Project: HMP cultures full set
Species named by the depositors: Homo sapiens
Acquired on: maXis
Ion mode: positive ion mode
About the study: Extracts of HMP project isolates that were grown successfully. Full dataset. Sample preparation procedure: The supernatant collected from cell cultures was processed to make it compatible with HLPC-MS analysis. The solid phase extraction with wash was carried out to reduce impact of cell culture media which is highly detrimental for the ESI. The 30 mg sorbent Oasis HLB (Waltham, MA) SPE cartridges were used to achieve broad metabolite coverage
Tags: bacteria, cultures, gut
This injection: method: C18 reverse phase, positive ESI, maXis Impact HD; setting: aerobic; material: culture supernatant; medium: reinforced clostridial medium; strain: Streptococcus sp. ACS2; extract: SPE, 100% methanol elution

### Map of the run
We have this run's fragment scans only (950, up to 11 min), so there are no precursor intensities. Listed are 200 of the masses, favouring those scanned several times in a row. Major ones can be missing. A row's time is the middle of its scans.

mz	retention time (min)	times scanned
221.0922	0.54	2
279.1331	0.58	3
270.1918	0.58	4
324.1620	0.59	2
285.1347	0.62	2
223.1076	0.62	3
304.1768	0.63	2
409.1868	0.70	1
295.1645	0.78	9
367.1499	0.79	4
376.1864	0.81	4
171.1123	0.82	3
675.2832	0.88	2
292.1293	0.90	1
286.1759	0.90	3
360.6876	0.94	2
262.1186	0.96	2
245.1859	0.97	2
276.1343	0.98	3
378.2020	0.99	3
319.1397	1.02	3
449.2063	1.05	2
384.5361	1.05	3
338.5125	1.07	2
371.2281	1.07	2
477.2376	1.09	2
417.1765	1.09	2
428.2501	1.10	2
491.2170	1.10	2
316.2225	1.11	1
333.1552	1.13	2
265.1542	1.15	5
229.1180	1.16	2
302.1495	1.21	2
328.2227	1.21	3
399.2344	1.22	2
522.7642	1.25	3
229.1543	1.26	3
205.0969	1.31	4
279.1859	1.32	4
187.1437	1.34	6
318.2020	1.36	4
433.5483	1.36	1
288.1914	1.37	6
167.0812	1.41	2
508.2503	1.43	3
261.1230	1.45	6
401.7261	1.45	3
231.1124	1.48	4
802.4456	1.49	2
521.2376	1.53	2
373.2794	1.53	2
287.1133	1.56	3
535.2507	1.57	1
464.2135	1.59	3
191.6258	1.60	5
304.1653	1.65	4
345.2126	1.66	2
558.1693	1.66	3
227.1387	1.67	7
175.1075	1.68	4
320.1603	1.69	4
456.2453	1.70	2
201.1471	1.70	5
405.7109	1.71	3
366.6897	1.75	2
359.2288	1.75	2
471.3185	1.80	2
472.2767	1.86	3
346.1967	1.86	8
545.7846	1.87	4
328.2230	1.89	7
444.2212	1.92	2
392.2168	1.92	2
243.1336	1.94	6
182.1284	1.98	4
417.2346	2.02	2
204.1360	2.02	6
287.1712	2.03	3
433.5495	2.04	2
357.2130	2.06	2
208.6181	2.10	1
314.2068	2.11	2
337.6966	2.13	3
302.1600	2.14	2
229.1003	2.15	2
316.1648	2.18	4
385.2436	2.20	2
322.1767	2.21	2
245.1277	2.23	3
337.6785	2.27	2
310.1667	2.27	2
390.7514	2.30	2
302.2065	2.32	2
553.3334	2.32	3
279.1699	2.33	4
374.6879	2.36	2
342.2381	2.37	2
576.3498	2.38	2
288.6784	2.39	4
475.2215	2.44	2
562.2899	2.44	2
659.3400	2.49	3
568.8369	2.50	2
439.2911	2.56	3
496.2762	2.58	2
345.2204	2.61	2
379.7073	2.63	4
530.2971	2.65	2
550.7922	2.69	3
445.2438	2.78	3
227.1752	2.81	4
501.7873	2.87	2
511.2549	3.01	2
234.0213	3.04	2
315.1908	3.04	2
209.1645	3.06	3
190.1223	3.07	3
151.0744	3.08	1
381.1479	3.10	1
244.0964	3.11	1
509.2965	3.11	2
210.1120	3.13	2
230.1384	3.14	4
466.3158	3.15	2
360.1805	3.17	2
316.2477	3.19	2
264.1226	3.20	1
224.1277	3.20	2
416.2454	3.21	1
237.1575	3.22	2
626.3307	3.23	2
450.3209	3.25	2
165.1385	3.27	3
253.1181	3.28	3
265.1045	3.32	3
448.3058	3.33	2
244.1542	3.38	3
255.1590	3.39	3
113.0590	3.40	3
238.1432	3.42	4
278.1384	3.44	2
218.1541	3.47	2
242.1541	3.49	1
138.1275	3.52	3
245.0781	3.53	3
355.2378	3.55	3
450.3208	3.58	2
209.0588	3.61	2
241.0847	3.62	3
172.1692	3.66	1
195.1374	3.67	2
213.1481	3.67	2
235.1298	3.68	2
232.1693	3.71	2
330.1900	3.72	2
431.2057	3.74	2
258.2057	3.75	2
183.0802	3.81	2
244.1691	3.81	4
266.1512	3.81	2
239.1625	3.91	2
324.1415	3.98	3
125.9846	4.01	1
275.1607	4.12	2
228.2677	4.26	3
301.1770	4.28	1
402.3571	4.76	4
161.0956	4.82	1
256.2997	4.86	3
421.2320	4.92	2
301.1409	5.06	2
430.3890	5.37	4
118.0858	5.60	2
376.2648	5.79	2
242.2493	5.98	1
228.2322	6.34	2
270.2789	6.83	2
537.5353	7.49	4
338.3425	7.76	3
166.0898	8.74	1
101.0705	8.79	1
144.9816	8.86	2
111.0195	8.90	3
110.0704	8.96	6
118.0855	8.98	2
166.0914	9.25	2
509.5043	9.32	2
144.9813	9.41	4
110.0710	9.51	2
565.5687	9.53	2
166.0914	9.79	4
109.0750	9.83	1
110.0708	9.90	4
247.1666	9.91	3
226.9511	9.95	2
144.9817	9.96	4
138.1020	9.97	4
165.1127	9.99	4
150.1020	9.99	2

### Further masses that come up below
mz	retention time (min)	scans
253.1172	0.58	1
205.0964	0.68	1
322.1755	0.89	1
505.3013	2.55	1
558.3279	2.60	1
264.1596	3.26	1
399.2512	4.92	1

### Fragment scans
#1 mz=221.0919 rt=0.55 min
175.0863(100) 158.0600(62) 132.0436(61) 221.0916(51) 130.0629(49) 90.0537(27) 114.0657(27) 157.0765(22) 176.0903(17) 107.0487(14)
[M+H]+ of C11H12N2O3; best candidate, uncertain: Oxindolylalanine, NC(CC1C(=O)Nc2ccccc21)C(=O)O.
Annotated peaks: 221.0916 = precursor | 175.0863 = C10H11N2O+ (CH2O2 lost) | 158.0600 = C10H8NO+ (CH5NO2 lost) | 132.0436 = C8H6NO+ (C3H7NO2 lost) | 107.0487 = C7H7O+ (C4H6N2O2 lost) | 90.0537 = C3H8NO2+ (C8H5NO lost)
Ranked candidates for C11H12N2O3 [M+H]+: Oxindolylalanine, NC(CC1C(=O)Nc2ccccc21)C(=O)O, p=51% | 2-(3-amino-2-oxo-3,4-dihydro-1H-quinolin-4-yl)acetic acid, NC1C(=O)Nc2ccccc2C1CC(=O)O, p=4% | not listed, p=45%

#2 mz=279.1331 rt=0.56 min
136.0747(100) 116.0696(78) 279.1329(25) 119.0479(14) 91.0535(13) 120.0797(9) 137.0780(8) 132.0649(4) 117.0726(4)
Level 2: tyrosyl-proline | C14H18N2O4 | [M+H]+ | NC(Cc1ccc(O)cc1)C(=O)N1CCCC1C(=O)O.
Annotated peaks: 279.1329 = precursor | 136.0747 = C8H10NO+ tyrosine immonium | 119.0479 = C8H7O+ (C6H12N2O3 lost) | 116.0696 = C5H10NO2+ (piece *N1CCCC1C(=O)O) | 91.0535 = C7H7+ benzyl/tropylium

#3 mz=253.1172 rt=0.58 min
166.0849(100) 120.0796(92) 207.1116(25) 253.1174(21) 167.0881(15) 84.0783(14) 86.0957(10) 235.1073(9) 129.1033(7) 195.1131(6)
Tentative: Ser-phe (C12H16N2O4, [M+H]+), N(C(=O)C(N)CO)C(Cc1ccccc1)C(=O)O, or a close isomer.
Annotated peaks: 253.1174 = precursor | 235.1073 = C12H15N2O3+ (H2O lost) | 207.1116 = C11H15N2O2+ (CH2O2 lost) | 195.1131 = C10H15N2O2+ (C2H2O2 lost) | 166.0849 = C9H12NO2+ (C3H5NO2 lost) | 86.0957 = C5H12N+ (C7H5NO4 lost)

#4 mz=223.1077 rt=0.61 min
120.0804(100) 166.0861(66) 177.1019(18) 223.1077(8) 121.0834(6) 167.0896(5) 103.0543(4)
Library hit: Glycyl-L-phenylalanine; C11H14N2O3; [M+H]+; NCC(=O)NC(Cc1ccccc1)C(=O)O.
Annotated peaks: 223.1077 = precursor | 177.1019 = C10H13N2O+ (CH2O2 lost) | 166.0861 = C9H12NO2+ (piece *NC(Cc1ccccc1)C(=O)O) | 103.0543 = C8H7+ (C3H8N2O3 lost)

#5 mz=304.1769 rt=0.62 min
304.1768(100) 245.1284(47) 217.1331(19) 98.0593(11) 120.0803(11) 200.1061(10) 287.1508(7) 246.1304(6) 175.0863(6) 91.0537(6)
[M+H]+ of C15H21N5O2; probably N=C(N)NCCCC1NC(=O)C(Cc2ccccc2)NC1=O or a near isomer.
Annotated peaks: 304.1768 = precursor | 287.1508 = C15H19N4O2+ (NH3 lost) | 245.1284 = C14H17N2O2+ (CH5N3 lost) | 217.1331 = C13H17N2O+ (C2H5N3O lost) | 200.1061 = C13H14NO+ (C2H8N4O lost) | 175.0863 = C10H11N2O+ (C5H11N3O lost) | 98.0593 = C5H8NO+ | 91.0537 = C7H7+

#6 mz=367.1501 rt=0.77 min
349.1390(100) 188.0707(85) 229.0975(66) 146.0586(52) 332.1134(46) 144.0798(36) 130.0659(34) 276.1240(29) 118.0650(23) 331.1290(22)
[M+H]+ of C17H22N2O7; probably 1-beta-D-Glucopyranosyl-L-tryptophan, NC(Cc1cn(C2OC(CO)C(O)C(O)C2O)c2ccccc12)C(=O)O or a near isomer.
Annotated peaks: 349.1390 = C17H21N2O6+ (H2O lost) | 332.1134 = C17H18NO6+ (H2O + NH3 lost) | 331.1290 = C17H19N2O5+ (2 H2O lost) | 229.0975 = C13H13N2O2+ (C4H10O5 lost) | 188.0707 = C11H10NO2+ (C6H13NO5 lost) | 146.0586 = C9H8NO+ | 144.0798 = C10H10N+ | 118.0650 = C8H8N+

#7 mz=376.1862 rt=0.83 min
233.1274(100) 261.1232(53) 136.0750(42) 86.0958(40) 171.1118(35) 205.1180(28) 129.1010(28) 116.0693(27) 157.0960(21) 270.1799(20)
Tentatively Pro-Tyr-Pro, O=C(NC(Cc1ccc(O)cc1)C(=O)N1CCCC1C(=O)O)C1CCCN1 or a related isomer (C19H25N3O5, [M+H]+).
Annotated peaks: 261.1232 = C14H17N2O3+ (C5H9NO2 lost) | 233.1274 = C13H17N2O2+ (C6H9NO3 lost) | 205.1180 = C8H17N2O4+ (C11H9NO lost) | 171.1118 = C8H15N2O2+ | 157.0960 = C7H13N2O2+ | 136.0750 = C8H10NO+ | 129.1010 = C6H13N2O+ | 116.0693 = C5H10NO2+ | 86.0958 = C5H12N+
Ranked candidates for C19H25N3O5 [M+H]+: Pro-Tyr-Pro, O=C(NC(Cc1ccc(O)cc1)C(=O)N1CCCC1C(=O)O)C1CCCN1, p=17% | not listed, p=83%

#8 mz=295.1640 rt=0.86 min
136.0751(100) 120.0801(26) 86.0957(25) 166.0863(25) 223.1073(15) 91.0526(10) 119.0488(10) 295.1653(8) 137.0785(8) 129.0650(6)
C15H22N2O4, [M+H]+: H-Tyr-Leu-OH or an isomer (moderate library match). CC(C)CC(NC(=O)C(N)Cc1ccc(O)cc1)C(=O)O.
Annotated peaks: 295.1653 = precursor | 166.0863 = C9H12NO2+ (C6H11NO2 lost) | 136.0751 = C8H10NO+ (C7H13NO3 lost) | 119.0488 = C8H7O+ (C7H16N2O3 lost) | 91.0526 = C7H7+ | 86.0957 = C5H12N+

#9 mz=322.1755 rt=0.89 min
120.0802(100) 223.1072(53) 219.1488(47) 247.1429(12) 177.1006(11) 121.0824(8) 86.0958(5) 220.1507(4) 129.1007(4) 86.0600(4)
[M+H]+ of C16H23N3O4; probably Val-Phe-Gly, CC(C)C(N)C(=O)NC(Cc1ccccc1)C(=O)NCC(=O)O or a near isomer.
Annotated peaks: 247.1429 = C14H19N2O2+ (C2H5NO2 lost) | 223.1072 = C11H15N2O3+ (C5H9NO lost) | 219.1488 = C13H19N2O+ (C3H5NO3 lost) | 177.1006 = C10H13N2O+ (C6H11NO3 lost) | 86.0958 = C5H12N+

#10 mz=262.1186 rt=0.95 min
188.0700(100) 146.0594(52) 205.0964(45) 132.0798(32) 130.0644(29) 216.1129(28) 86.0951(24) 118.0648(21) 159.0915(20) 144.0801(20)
Tentatively Glycyl-tryptophan, NCC(=O)NC(Cc1c[nH]c2ccccc12)C(=O)O or a related isomer (C13H15N3O3, [M+H]+).
Annotated peaks: 216.1129 = C12H14N3O+ (CH2O2 lost) | 205.0964 = C11H13N2O2+ (C2H3NO lost) | 188.0700 = C11H10NO2+ (C2H6N2O lost) | 159.0915 = C10H11N2+ (C3H5NO3 lost) | 146.0594 = C9H8NO+ (C4H8N2O2 lost) | 144.0801 = C10H10N+ (C3H6N2O3 lost) | 132.0798 = C9H10N+ (C4H6N2O3 lost) | 130.0644 = C9H8N+ (C4H8N2O3 lost) | 118.0648 = C8H8N+ (C5H8N2O3 lost) | 86.0951 = C5H12N+ (C8H4N2O3 lost)

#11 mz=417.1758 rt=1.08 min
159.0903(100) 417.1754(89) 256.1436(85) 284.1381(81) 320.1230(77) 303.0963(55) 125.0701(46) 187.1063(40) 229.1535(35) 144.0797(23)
[M+H]+ of C20H24N4O6; probably O=C(O)CC(NC(=O)C(Cc1c[nH]c2ccccc12)NC(=O)C1CCCN1)C(=O)O or a near isomer.
Annotated peaks: 417.1754 = precursor | 320.1230 = C15H18N3O5+ (C5H7NO lost) | 303.0963 = C15H15N2O5+ (C5H10N2O lost) | 284.1381 = C16H18N3O2+ (C4H7NO4 lost) | 256.1436 = C15H18N3O+ (C5H7NO5 lost) | 187.1063 = C8H15N2O3+ | 159.0903 = C10H11N2+ | 144.0797 = C10H10N+ | 125.0701 = C6H9N2O+

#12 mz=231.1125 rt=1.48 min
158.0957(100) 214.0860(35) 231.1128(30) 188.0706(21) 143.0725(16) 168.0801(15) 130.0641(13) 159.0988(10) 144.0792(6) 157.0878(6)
[M+H]+, C13H14N2O2, CC1NC(C(=O)O)Cc2c1[nH]c1ccccc21, Tetrahydroharman-3-carboxylic acid [level 2].
Annotated peaks: 231.1128 = precursor | 214.0860 = C13H12NO2+ (NH3 lost) | 188.0706 = C11H10NO2+ (C2H5N lost) | 168.0801 = C12H10N+ (CH5NO2 lost) | 158.0957 = C11H12N+ (C2H3NO2 lost) | 144.0792 = C10H10N+ (C3H5NO2 lost) | 143.0725 = C10H9N+• | 130.0641 = C9H8N+ indolylmethyl (quinolinium)

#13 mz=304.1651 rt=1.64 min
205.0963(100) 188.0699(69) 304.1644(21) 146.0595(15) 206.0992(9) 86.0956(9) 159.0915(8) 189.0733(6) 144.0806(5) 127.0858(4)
Tentatively Val-trp, CC(C)C(N)C(=O)NC(Cc1c[nH]c2ccccc12)C(=O)O or a related isomer (C16H21N3O3, [M+H]+).
Annotated peaks: 304.1644 = precursor | 205.0963 = C11H13N2O2+ (C5H9NO lost) | 188.0699 = C11H10NO2+ (C5H12N2O lost) | 159.0915 = C10H11N2+ (C6H11NO3 lost) | 146.0595 = C9H8NO+ (C7H14N2O2 lost) | 144.0806 = C10H10N+ (C6H12N2O3 lost) | 127.0858 = C6H11N2O+ (C10H11NO2 lost) | 86.0956 = C5H12N+

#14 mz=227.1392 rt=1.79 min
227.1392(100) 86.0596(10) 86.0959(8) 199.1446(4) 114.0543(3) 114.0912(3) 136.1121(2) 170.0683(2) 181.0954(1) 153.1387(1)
Putatively cyclo(L-Leu-L-4-Hyp) (C11H18N2O3, [M+H]+): CC(C)CC1NC(=O)C2CC(O)CN2C1=O A positional isomer or stereoisomer could give the same spectrum.
Annotated peaks: 227.1392 = precursor | 153.1387 = C9H17N2+ (C2H2O3 lost) | 136.1121 = C9H14N+ (C2H5NO3 lost) | 114.0912 = C6H12NO+ (C5H7NO2 lost) | 114.0543 = C5H8NO2+ (C6H11NO lost) | 86.0959 = C5H12N+ (C6H7NO3 lost) | 86.0596 = C4H8NO+ (C7H11NO2 lost)

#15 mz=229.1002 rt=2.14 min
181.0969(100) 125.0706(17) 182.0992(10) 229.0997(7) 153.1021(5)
Tentatively cyclo(methionylpropyl), CSCCC1NC(=O)C2CCCN2C1=O or a related isomer (C10H16N2O2S, [M+H]+).
Annotated peaks: 229.0997 = precursor | 181.0969 = C9H13N2O2+ (CH4S lost) | 153.1021 = C8H13N2O+ (C2H4OS lost) | 125.0706 = C6H9N2O+ (C4H8OS lost)

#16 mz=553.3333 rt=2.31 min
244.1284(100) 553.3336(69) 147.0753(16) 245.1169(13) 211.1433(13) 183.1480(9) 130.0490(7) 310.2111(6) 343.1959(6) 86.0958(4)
Tentatively CC(C)CC(N)C(=O)N1CCCC1C(=O)NC(C(=O)N1CCCC1C(=O)NC(CCC(N)=O)C(=O)O)C(C)C or a related isomer (C26H44N6O7, [M+H]+).
Annotated peaks: 553.3336 = precursor | 343.1959 = C15H27N4O5+ | 310.2111 = C16H28N3O3+ | 245.1169 = C15H17O3+ | 244.1284 = C10H18N3O4+ | 211.1433 = C11H19N2O2+ | 183.1480 = C10H19N2O+ | 147.0753 = C5H11N2O3+ | 130.0490 = C5H8NO3+ | 86.0958 = C5H12N+

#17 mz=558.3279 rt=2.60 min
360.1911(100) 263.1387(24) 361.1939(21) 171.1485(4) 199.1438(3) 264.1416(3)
[M+H]+ of C29H43N5O6; probably CC(C)C(N)C(=O)NC(C(=O)N1CCCC1C(=O)N1CCCC1C(=O)NC(Cc1ccccc1)C(=O)O)C(C)C or a near isomer.
Annotated peaks: 360.1911 = C19H26N3O4+ (C10H18N2O2 lost) | 263.1387 = C14H19N2O3+

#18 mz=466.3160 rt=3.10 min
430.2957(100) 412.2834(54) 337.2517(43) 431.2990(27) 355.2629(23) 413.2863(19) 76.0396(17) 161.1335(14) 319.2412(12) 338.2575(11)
[M+H]+ of C26H43NO6. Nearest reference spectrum glycohyocholic acid, CC(CCC(=O)NCC(=O)O)C1CCC2C3C(O)C(O)C4CC(O)CCC4(C)C3CCC12C; the fit is partial, so an isomer is as likely. Could also be glycocholic acid (CC(CCC(=O)NCC(=O)O)C1CCC2C3C(O)CC4CC(O)CCC4(C)C3CC(O)C12C).
Annotated peaks: 430.2957 = C26H40NO4+ (2 H2O lost) | 412.2834 = C26H38NO3+ (3 H2O lost) | 355.2629 = C24H35O2+ | 337.2517 = C24H33O+ | 319.2412 = C24H31+ | 76.0396 = C2H6NO2+

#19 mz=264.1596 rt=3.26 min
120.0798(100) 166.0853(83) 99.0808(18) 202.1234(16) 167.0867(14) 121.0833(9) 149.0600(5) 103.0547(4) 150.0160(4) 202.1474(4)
[M+H]+ of C15H21NO3; best candidate, uncertain: Phe-C6:0, CCCCCC(=O)NC(Cc1ccccc1)C(=O)O.
Annotated peaks: 166.0853 = C9H12NO2+ (C6H10O lost) | 149.0600 = C9H9O2+ (C6H13NO lost) | 103.0547 = C8H7+ (C7H15NO3 lost) | 99.0808 = C6H11O+ (C9H11NO2 lost)
Ranked candidates for C15H21NO3 [M+H]+: Phe-C6:0, CCCCCC(=O)NC(Cc1ccccc1)C(=O)O, p=63% | 2-(4-methylpentanoylamino)-3-phenylpropanoic acid, CC(C)CCC(=O)NC(Cc1ccccc1)C(=O)O, p=7% | not listed, p=30%

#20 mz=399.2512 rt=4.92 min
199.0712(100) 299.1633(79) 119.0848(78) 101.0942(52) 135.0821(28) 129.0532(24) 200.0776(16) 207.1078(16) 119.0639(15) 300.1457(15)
[M+H]+ of C18H39O7P; best candidate, uncertain: Tri(butoxyethyl)phosphate, CCCCOCCOP(=O)(OCCOCCCC)OCCOCCCC.

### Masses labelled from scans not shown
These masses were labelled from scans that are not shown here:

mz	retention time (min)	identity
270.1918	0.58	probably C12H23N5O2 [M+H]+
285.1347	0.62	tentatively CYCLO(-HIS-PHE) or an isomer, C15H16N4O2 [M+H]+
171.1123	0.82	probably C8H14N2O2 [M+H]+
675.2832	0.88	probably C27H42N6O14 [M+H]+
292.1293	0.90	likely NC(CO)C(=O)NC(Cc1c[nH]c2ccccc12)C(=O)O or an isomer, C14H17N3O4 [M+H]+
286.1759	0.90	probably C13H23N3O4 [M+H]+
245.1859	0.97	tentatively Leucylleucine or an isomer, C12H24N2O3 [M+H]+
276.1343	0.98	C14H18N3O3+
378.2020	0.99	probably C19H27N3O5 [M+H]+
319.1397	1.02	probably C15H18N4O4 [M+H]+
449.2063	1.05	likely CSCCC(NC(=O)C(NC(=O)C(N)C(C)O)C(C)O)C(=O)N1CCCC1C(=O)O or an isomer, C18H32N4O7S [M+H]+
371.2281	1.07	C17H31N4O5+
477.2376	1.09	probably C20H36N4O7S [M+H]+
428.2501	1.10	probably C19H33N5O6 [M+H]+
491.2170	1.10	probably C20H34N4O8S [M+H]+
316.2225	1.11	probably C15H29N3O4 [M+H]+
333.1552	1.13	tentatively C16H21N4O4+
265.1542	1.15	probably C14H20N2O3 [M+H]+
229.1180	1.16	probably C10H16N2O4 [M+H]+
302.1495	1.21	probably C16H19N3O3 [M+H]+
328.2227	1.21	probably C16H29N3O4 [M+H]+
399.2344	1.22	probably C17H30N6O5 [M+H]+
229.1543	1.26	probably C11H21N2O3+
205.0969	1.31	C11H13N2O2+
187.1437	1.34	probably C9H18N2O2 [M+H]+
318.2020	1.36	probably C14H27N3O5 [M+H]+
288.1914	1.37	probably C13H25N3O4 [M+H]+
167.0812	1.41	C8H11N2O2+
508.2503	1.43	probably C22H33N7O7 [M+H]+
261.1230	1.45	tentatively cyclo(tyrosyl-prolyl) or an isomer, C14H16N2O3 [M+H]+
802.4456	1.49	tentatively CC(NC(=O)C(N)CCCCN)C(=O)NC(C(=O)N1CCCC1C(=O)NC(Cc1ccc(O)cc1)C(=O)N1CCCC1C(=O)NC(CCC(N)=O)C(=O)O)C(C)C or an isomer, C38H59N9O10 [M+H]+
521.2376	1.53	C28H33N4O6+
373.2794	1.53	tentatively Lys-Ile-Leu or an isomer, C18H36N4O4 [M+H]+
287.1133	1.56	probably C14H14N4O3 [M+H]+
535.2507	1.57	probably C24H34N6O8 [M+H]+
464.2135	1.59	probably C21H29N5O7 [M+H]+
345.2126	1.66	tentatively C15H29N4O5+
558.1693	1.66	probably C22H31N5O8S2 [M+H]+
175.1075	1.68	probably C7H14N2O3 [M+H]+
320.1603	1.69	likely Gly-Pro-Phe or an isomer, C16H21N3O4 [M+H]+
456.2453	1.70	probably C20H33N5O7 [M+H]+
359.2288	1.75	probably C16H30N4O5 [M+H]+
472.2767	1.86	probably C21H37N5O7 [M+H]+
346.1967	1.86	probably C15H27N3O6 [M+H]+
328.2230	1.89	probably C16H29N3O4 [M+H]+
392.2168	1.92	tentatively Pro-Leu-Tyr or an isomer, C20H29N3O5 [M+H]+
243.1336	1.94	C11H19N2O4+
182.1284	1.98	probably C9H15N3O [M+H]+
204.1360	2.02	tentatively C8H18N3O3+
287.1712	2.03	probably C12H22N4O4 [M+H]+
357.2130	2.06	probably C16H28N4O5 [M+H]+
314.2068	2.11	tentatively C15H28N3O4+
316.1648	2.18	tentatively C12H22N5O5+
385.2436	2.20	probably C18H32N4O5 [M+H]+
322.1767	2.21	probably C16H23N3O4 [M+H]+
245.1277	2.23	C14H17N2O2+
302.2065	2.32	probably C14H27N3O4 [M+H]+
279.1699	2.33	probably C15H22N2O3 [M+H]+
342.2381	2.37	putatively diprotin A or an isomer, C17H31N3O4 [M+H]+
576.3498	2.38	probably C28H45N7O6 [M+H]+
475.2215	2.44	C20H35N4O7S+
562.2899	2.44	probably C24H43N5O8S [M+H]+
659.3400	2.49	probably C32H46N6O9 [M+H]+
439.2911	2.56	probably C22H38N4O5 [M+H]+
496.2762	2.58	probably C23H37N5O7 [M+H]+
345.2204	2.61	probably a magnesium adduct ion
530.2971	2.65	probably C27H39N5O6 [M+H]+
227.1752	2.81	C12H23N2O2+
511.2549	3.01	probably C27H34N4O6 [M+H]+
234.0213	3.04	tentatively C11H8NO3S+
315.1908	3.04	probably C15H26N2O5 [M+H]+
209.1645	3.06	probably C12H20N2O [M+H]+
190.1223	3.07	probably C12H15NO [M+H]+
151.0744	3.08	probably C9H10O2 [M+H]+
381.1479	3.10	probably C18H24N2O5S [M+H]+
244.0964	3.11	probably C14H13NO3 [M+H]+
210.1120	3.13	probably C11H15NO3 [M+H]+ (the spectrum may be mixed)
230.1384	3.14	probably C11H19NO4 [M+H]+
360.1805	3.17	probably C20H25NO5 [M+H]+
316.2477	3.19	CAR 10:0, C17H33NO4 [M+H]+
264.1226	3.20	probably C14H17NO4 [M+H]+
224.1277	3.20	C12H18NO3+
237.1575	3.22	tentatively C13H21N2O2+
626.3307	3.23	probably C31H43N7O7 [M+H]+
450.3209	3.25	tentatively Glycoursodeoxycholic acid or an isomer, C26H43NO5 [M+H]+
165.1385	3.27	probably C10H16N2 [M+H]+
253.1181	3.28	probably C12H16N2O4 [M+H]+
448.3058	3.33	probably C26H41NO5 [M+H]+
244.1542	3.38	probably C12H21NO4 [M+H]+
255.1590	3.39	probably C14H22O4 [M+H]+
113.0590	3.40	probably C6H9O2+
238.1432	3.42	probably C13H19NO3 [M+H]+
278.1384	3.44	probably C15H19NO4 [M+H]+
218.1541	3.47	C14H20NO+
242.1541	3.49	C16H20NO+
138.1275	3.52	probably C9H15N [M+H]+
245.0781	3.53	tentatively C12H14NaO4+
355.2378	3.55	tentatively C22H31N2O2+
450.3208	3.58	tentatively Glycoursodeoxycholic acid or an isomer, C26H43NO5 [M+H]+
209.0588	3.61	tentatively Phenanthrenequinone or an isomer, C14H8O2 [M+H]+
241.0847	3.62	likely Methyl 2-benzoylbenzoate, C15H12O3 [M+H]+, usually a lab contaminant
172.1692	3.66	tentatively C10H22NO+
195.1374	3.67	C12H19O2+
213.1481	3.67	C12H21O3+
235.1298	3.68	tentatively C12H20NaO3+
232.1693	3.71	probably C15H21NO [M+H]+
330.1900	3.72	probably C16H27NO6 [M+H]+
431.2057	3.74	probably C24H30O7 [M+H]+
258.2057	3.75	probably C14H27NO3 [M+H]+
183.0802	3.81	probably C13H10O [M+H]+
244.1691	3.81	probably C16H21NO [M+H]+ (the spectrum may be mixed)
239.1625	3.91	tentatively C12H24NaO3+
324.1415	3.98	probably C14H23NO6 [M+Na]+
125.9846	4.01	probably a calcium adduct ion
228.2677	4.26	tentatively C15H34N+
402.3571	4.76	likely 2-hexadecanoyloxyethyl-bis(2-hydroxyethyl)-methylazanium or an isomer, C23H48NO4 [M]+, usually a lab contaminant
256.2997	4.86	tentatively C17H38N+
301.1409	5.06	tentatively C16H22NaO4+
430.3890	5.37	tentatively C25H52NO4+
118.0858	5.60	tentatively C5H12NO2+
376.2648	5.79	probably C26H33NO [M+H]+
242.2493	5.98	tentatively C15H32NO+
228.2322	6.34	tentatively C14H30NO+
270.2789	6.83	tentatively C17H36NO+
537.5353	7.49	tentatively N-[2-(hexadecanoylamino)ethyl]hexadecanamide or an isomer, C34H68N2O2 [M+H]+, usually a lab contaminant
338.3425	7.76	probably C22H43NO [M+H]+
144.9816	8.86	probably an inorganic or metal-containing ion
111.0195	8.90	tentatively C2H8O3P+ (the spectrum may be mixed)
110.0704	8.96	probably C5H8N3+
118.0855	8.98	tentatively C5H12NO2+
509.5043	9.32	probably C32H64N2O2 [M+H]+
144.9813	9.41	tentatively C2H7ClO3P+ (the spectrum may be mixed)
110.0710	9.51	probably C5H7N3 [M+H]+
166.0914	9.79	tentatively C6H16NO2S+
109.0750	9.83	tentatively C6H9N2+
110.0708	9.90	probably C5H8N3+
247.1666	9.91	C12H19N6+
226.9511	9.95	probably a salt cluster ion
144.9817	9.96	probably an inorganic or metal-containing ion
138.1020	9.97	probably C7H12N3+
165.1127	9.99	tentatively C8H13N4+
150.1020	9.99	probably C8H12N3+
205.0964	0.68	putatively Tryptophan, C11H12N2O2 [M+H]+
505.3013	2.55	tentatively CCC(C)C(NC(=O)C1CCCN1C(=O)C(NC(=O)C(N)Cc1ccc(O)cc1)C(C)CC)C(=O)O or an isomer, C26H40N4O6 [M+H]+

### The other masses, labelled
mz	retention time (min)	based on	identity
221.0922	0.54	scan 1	tentatively Oxindolylalanine, C11H12N2O3 [M+H]+
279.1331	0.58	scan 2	putatively tyrosyl-proline, C14H18N2O4 [M+H]+
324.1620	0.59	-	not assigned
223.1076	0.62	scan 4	putatively Glycyl-L-phenylalanine, C11H14N2O3 [M+H]+
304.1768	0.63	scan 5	likely N=C(N)NCCCC1NC(=O)C(Cc2ccccc2)NC1=O or an isomer, C15H21N5O2 [M+H]+
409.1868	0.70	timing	probably [2M+H]+ of the molecule that gives 205.0964 (putatively Tryptophan)
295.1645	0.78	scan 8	tentatively H-Tyr-Leu-OH or an isomer, C15H22N2O4 [M+H]+
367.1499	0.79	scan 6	likely 1-beta-D-Glucopyranosyl-L-tryptophan or an isomer, C17H22N2O7 [M+H]+
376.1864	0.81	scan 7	tentatively Pro-Tyr-Pro or an isomer, C19H25N3O5 [M+H]+
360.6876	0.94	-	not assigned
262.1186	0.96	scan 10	tentatively Glycyl-tryptophan or an isomer, C13H15N3O3 [M+H]+
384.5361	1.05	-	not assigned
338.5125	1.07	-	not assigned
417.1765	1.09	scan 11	likely O=C(O)CC(NC(=O)C(Cc1c[nH]c2ccccc12)NC(=O)C1CCCN1)C(=O)O or an isomer, C20H24N4O6 [M+H]+
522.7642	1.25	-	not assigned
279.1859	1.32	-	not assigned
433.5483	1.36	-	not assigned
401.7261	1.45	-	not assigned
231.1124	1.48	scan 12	putatively Tetrahydroharman-3-carboxylic acid, C13H14N2O2 [M+H]+
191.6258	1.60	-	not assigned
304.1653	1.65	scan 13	tentatively Val-trp or an isomer, C16H21N3O3 [M+H]+
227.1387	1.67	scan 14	putatively cyclo(L-Leu-L-4-Hyp) or an isomer, C11H18N2O3 [M+H]+
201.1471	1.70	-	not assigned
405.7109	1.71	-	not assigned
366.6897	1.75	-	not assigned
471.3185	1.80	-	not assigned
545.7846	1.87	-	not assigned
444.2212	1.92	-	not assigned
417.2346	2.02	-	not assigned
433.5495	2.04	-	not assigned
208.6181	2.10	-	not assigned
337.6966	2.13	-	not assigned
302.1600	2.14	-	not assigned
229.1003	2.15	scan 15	tentatively cyclo(methionylpropyl) or an isomer, C10H16N2O2S [M+H]+
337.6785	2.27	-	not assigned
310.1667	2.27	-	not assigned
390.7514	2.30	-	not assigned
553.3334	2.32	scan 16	tentatively CC(C)CC(N)C(=O)N1CCCC1C(=O)NC(C(=O)N1CCCC1C(=O)NC(CCC(N)=O)C(=O)O)C(C)C or an isomer, C26H44N6O7 [M+H]+
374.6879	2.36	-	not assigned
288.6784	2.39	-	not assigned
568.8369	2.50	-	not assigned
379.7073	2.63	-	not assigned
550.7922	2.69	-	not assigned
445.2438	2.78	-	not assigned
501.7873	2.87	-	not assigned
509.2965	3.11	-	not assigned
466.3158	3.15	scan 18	tentatively glycohyocholic acid or an isomer, C26H43NO6 [M+H]+
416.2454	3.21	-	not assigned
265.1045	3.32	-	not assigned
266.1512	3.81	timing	probably [M+Na]+ of the molecule that gives 244.1691 (C16H21NO)
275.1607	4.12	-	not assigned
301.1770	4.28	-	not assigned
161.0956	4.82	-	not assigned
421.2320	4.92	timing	probably [M+Na]+ of the molecule that gives 399.2512 (tentatively Tri(butoxyethyl)phosphate), usually a lab contaminant
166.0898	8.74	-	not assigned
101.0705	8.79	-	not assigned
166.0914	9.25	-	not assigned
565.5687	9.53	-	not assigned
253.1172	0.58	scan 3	tentatively Ser-phe or an isomer, C12H16N2O4 [M+H]+
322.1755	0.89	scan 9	likely Val-Phe-Gly or an isomer, C16H23N3O4 [M+H]+
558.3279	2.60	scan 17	likely CC(C)C(N)C(=O)NC(C(=O)N1CCCC1C(=O)N1CCCC1C(=O)NC(Cc1ccccc1)C(=O)O)C(C)C or an isomer, C29H43N5O6 [M+H]+
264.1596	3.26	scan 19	tentatively Phe-C6:0, C15H21NO3 [M+H]+
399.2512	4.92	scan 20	tentatively Tri(butoxyethyl)phosphate, C18H39O7P [M+H]+, usually a lab contaminant

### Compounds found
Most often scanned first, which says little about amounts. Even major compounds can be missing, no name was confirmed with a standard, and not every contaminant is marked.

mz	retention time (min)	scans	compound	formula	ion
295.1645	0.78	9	tentatively H-Tyr-Leu-OH or an isomer	C15H22N2O4	[M+H]+
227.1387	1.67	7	putatively cyclo(L-Leu-L-4-Hyp) or an isomer	C11H18N2O3	[M+H]+
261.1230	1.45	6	tentatively cyclo(tyrosyl-prolyl) or an isomer	C14H16N2O3	[M+H]+
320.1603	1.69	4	likely Gly-Pro-Phe or an isomer	C16H21N3O4	[M+H]+
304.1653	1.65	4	tentatively Val-trp or an isomer	C16H21N3O3	[M+H]+
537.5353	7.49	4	tentatively N-[2-(hexadecanoylamino)ethyl]hexadecanamide or an isomer, usually a lab contaminant	C34H68N2O2	[M+H]+
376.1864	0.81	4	tentatively Pro-Tyr-Pro or an isomer	C19H25N3O5	[M+H]+
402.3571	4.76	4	likely 2-hexadecanoyloxyethyl-bis(2-hydroxyethyl)-methylazanium or an isomer, usually a lab contaminant	C23H48NO4	[M]+
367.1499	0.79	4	likely 1-beta-D-Glucopyranosyl-L-tryptophan or an isomer	C17H22N2O7	[M+H]+
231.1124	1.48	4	putatively Tetrahydroharman-3-carboxylic acid	C13H14N2O2	[M+H]+
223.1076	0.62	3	putatively Glycyl-L-phenylalanine	C11H14N2O3	[M+H]+
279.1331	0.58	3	putatively tyrosyl-proline	C14H18N2O4	[M+H]+
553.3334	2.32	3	tentatively CC(C)CC(N)C(=O)N1CCCC1C(=O)NC(C(=O)N1CCCC1C(=O)NC(CCC(N)=O)C(=O)O)C(C)C or an isomer	C26H44N6O7	[M+H]+
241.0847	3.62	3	likely Methyl 2-benzoylbenzoate, usually a lab contaminant	C15H12O3	[M+H]+
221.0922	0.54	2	tentatively Oxindolylalanine	C11H12N2O3	[M+H]+
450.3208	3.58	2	tentatively Glycoursodeoxycholic acid or an isomer	C26H43NO5	[M+H]+
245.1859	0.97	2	tentatively Leucylleucine or an isomer	C12H24N2O3	[M+H]+
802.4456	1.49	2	tentatively CC(NC(=O)C(N)CCCCN)C(=O)NC(C(=O)N1CCCC1C(=O)NC(Cc1ccc(O)cc1)C(=O)N1CCCC1C(=O)NC(CCC(N)=O)C(=O)O)C(C)C or an isomer	C38H59N9O10	[M+H]+
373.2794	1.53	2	tentatively Lys-Ile-Leu or an isomer	C18H36N4O4	[M+H]+
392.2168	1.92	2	tentatively Pro-Leu-Tyr or an isomer	C20H29N3O5	[M+H]+
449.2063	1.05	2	likely CSCCC(NC(=O)C(NC(=O)C(N)C(C)O)C(C)O)C(=O)N1CCCC1C(=O)O or an isomer	C18H32N4O7S	[M+H]+
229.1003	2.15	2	tentatively cyclo(methionylpropyl) or an isomer	C10H16N2O2S	[M+H]+
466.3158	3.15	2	tentatively glycohyocholic acid or an isomer	C26H43NO6	[M+H]+
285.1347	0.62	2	tentatively CYCLO(-HIS-PHE) or an isomer	C15H16N4O2	[M+H]+
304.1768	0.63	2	likely N=C(N)NCCCC1NC(=O)C(Cc2ccccc2)NC1=O or an isomer	C15H21N5O2	[M+H]+
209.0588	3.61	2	tentatively Phenanthrenequinone or an isomer	C14H8O2	[M+H]+
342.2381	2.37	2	putatively diprotin A or an isomer	C17H31N3O4	[M+H]+
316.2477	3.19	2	CAR 10:0	C17H33NO4	[M+H]+
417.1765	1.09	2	likely O=C(O)CC(NC(=O)C(Cc1c[nH]c2ccccc12)NC(=O)C1CCCN1)C(=O)O or an isomer	C20H24N4O6	[M+H]+
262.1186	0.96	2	tentatively Glycyl-tryptophan or an isomer	C13H15N3O3	[M+H]+
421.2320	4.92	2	tentatively Tri(butoxyethyl)phosphate, usually a lab contaminant	C18H39O7P	probably [M+Na]+
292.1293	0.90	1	likely NC(CO)C(=O)NC(Cc1c[nH]c2ccccc12)C(=O)O or an isomer	C14H17N3O4	[M+H]+
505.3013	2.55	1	tentatively CCC(C)C(NC(=O)C1CCCN1C(=O)C(NC(=O)C(N)Cc1ccc(O)cc1)C(C)CC)C(=O)O or an isomer	C26H40N4O6	[M+H]+
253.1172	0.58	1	tentatively Ser-phe or an isomer	C12H16N2O4	[M+H]+
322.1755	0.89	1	likely Val-Phe-Gly or an isomer	C16H23N3O4	[M+H]+
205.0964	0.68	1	putatively Tryptophan	C11H12N2O2	[M+H]+
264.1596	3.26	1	tentatively Phe-C6:0	C15H21NO3	[M+H]+
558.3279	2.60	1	likely CC(C)C(N)C(=O)NC(C(=O)N1CCCC1C(=O)N1CCCC1C(=O)NC(Cc1ccccc1)C(=O)O)C(C)C or an isomer	C29H43N5O6	[M+H]+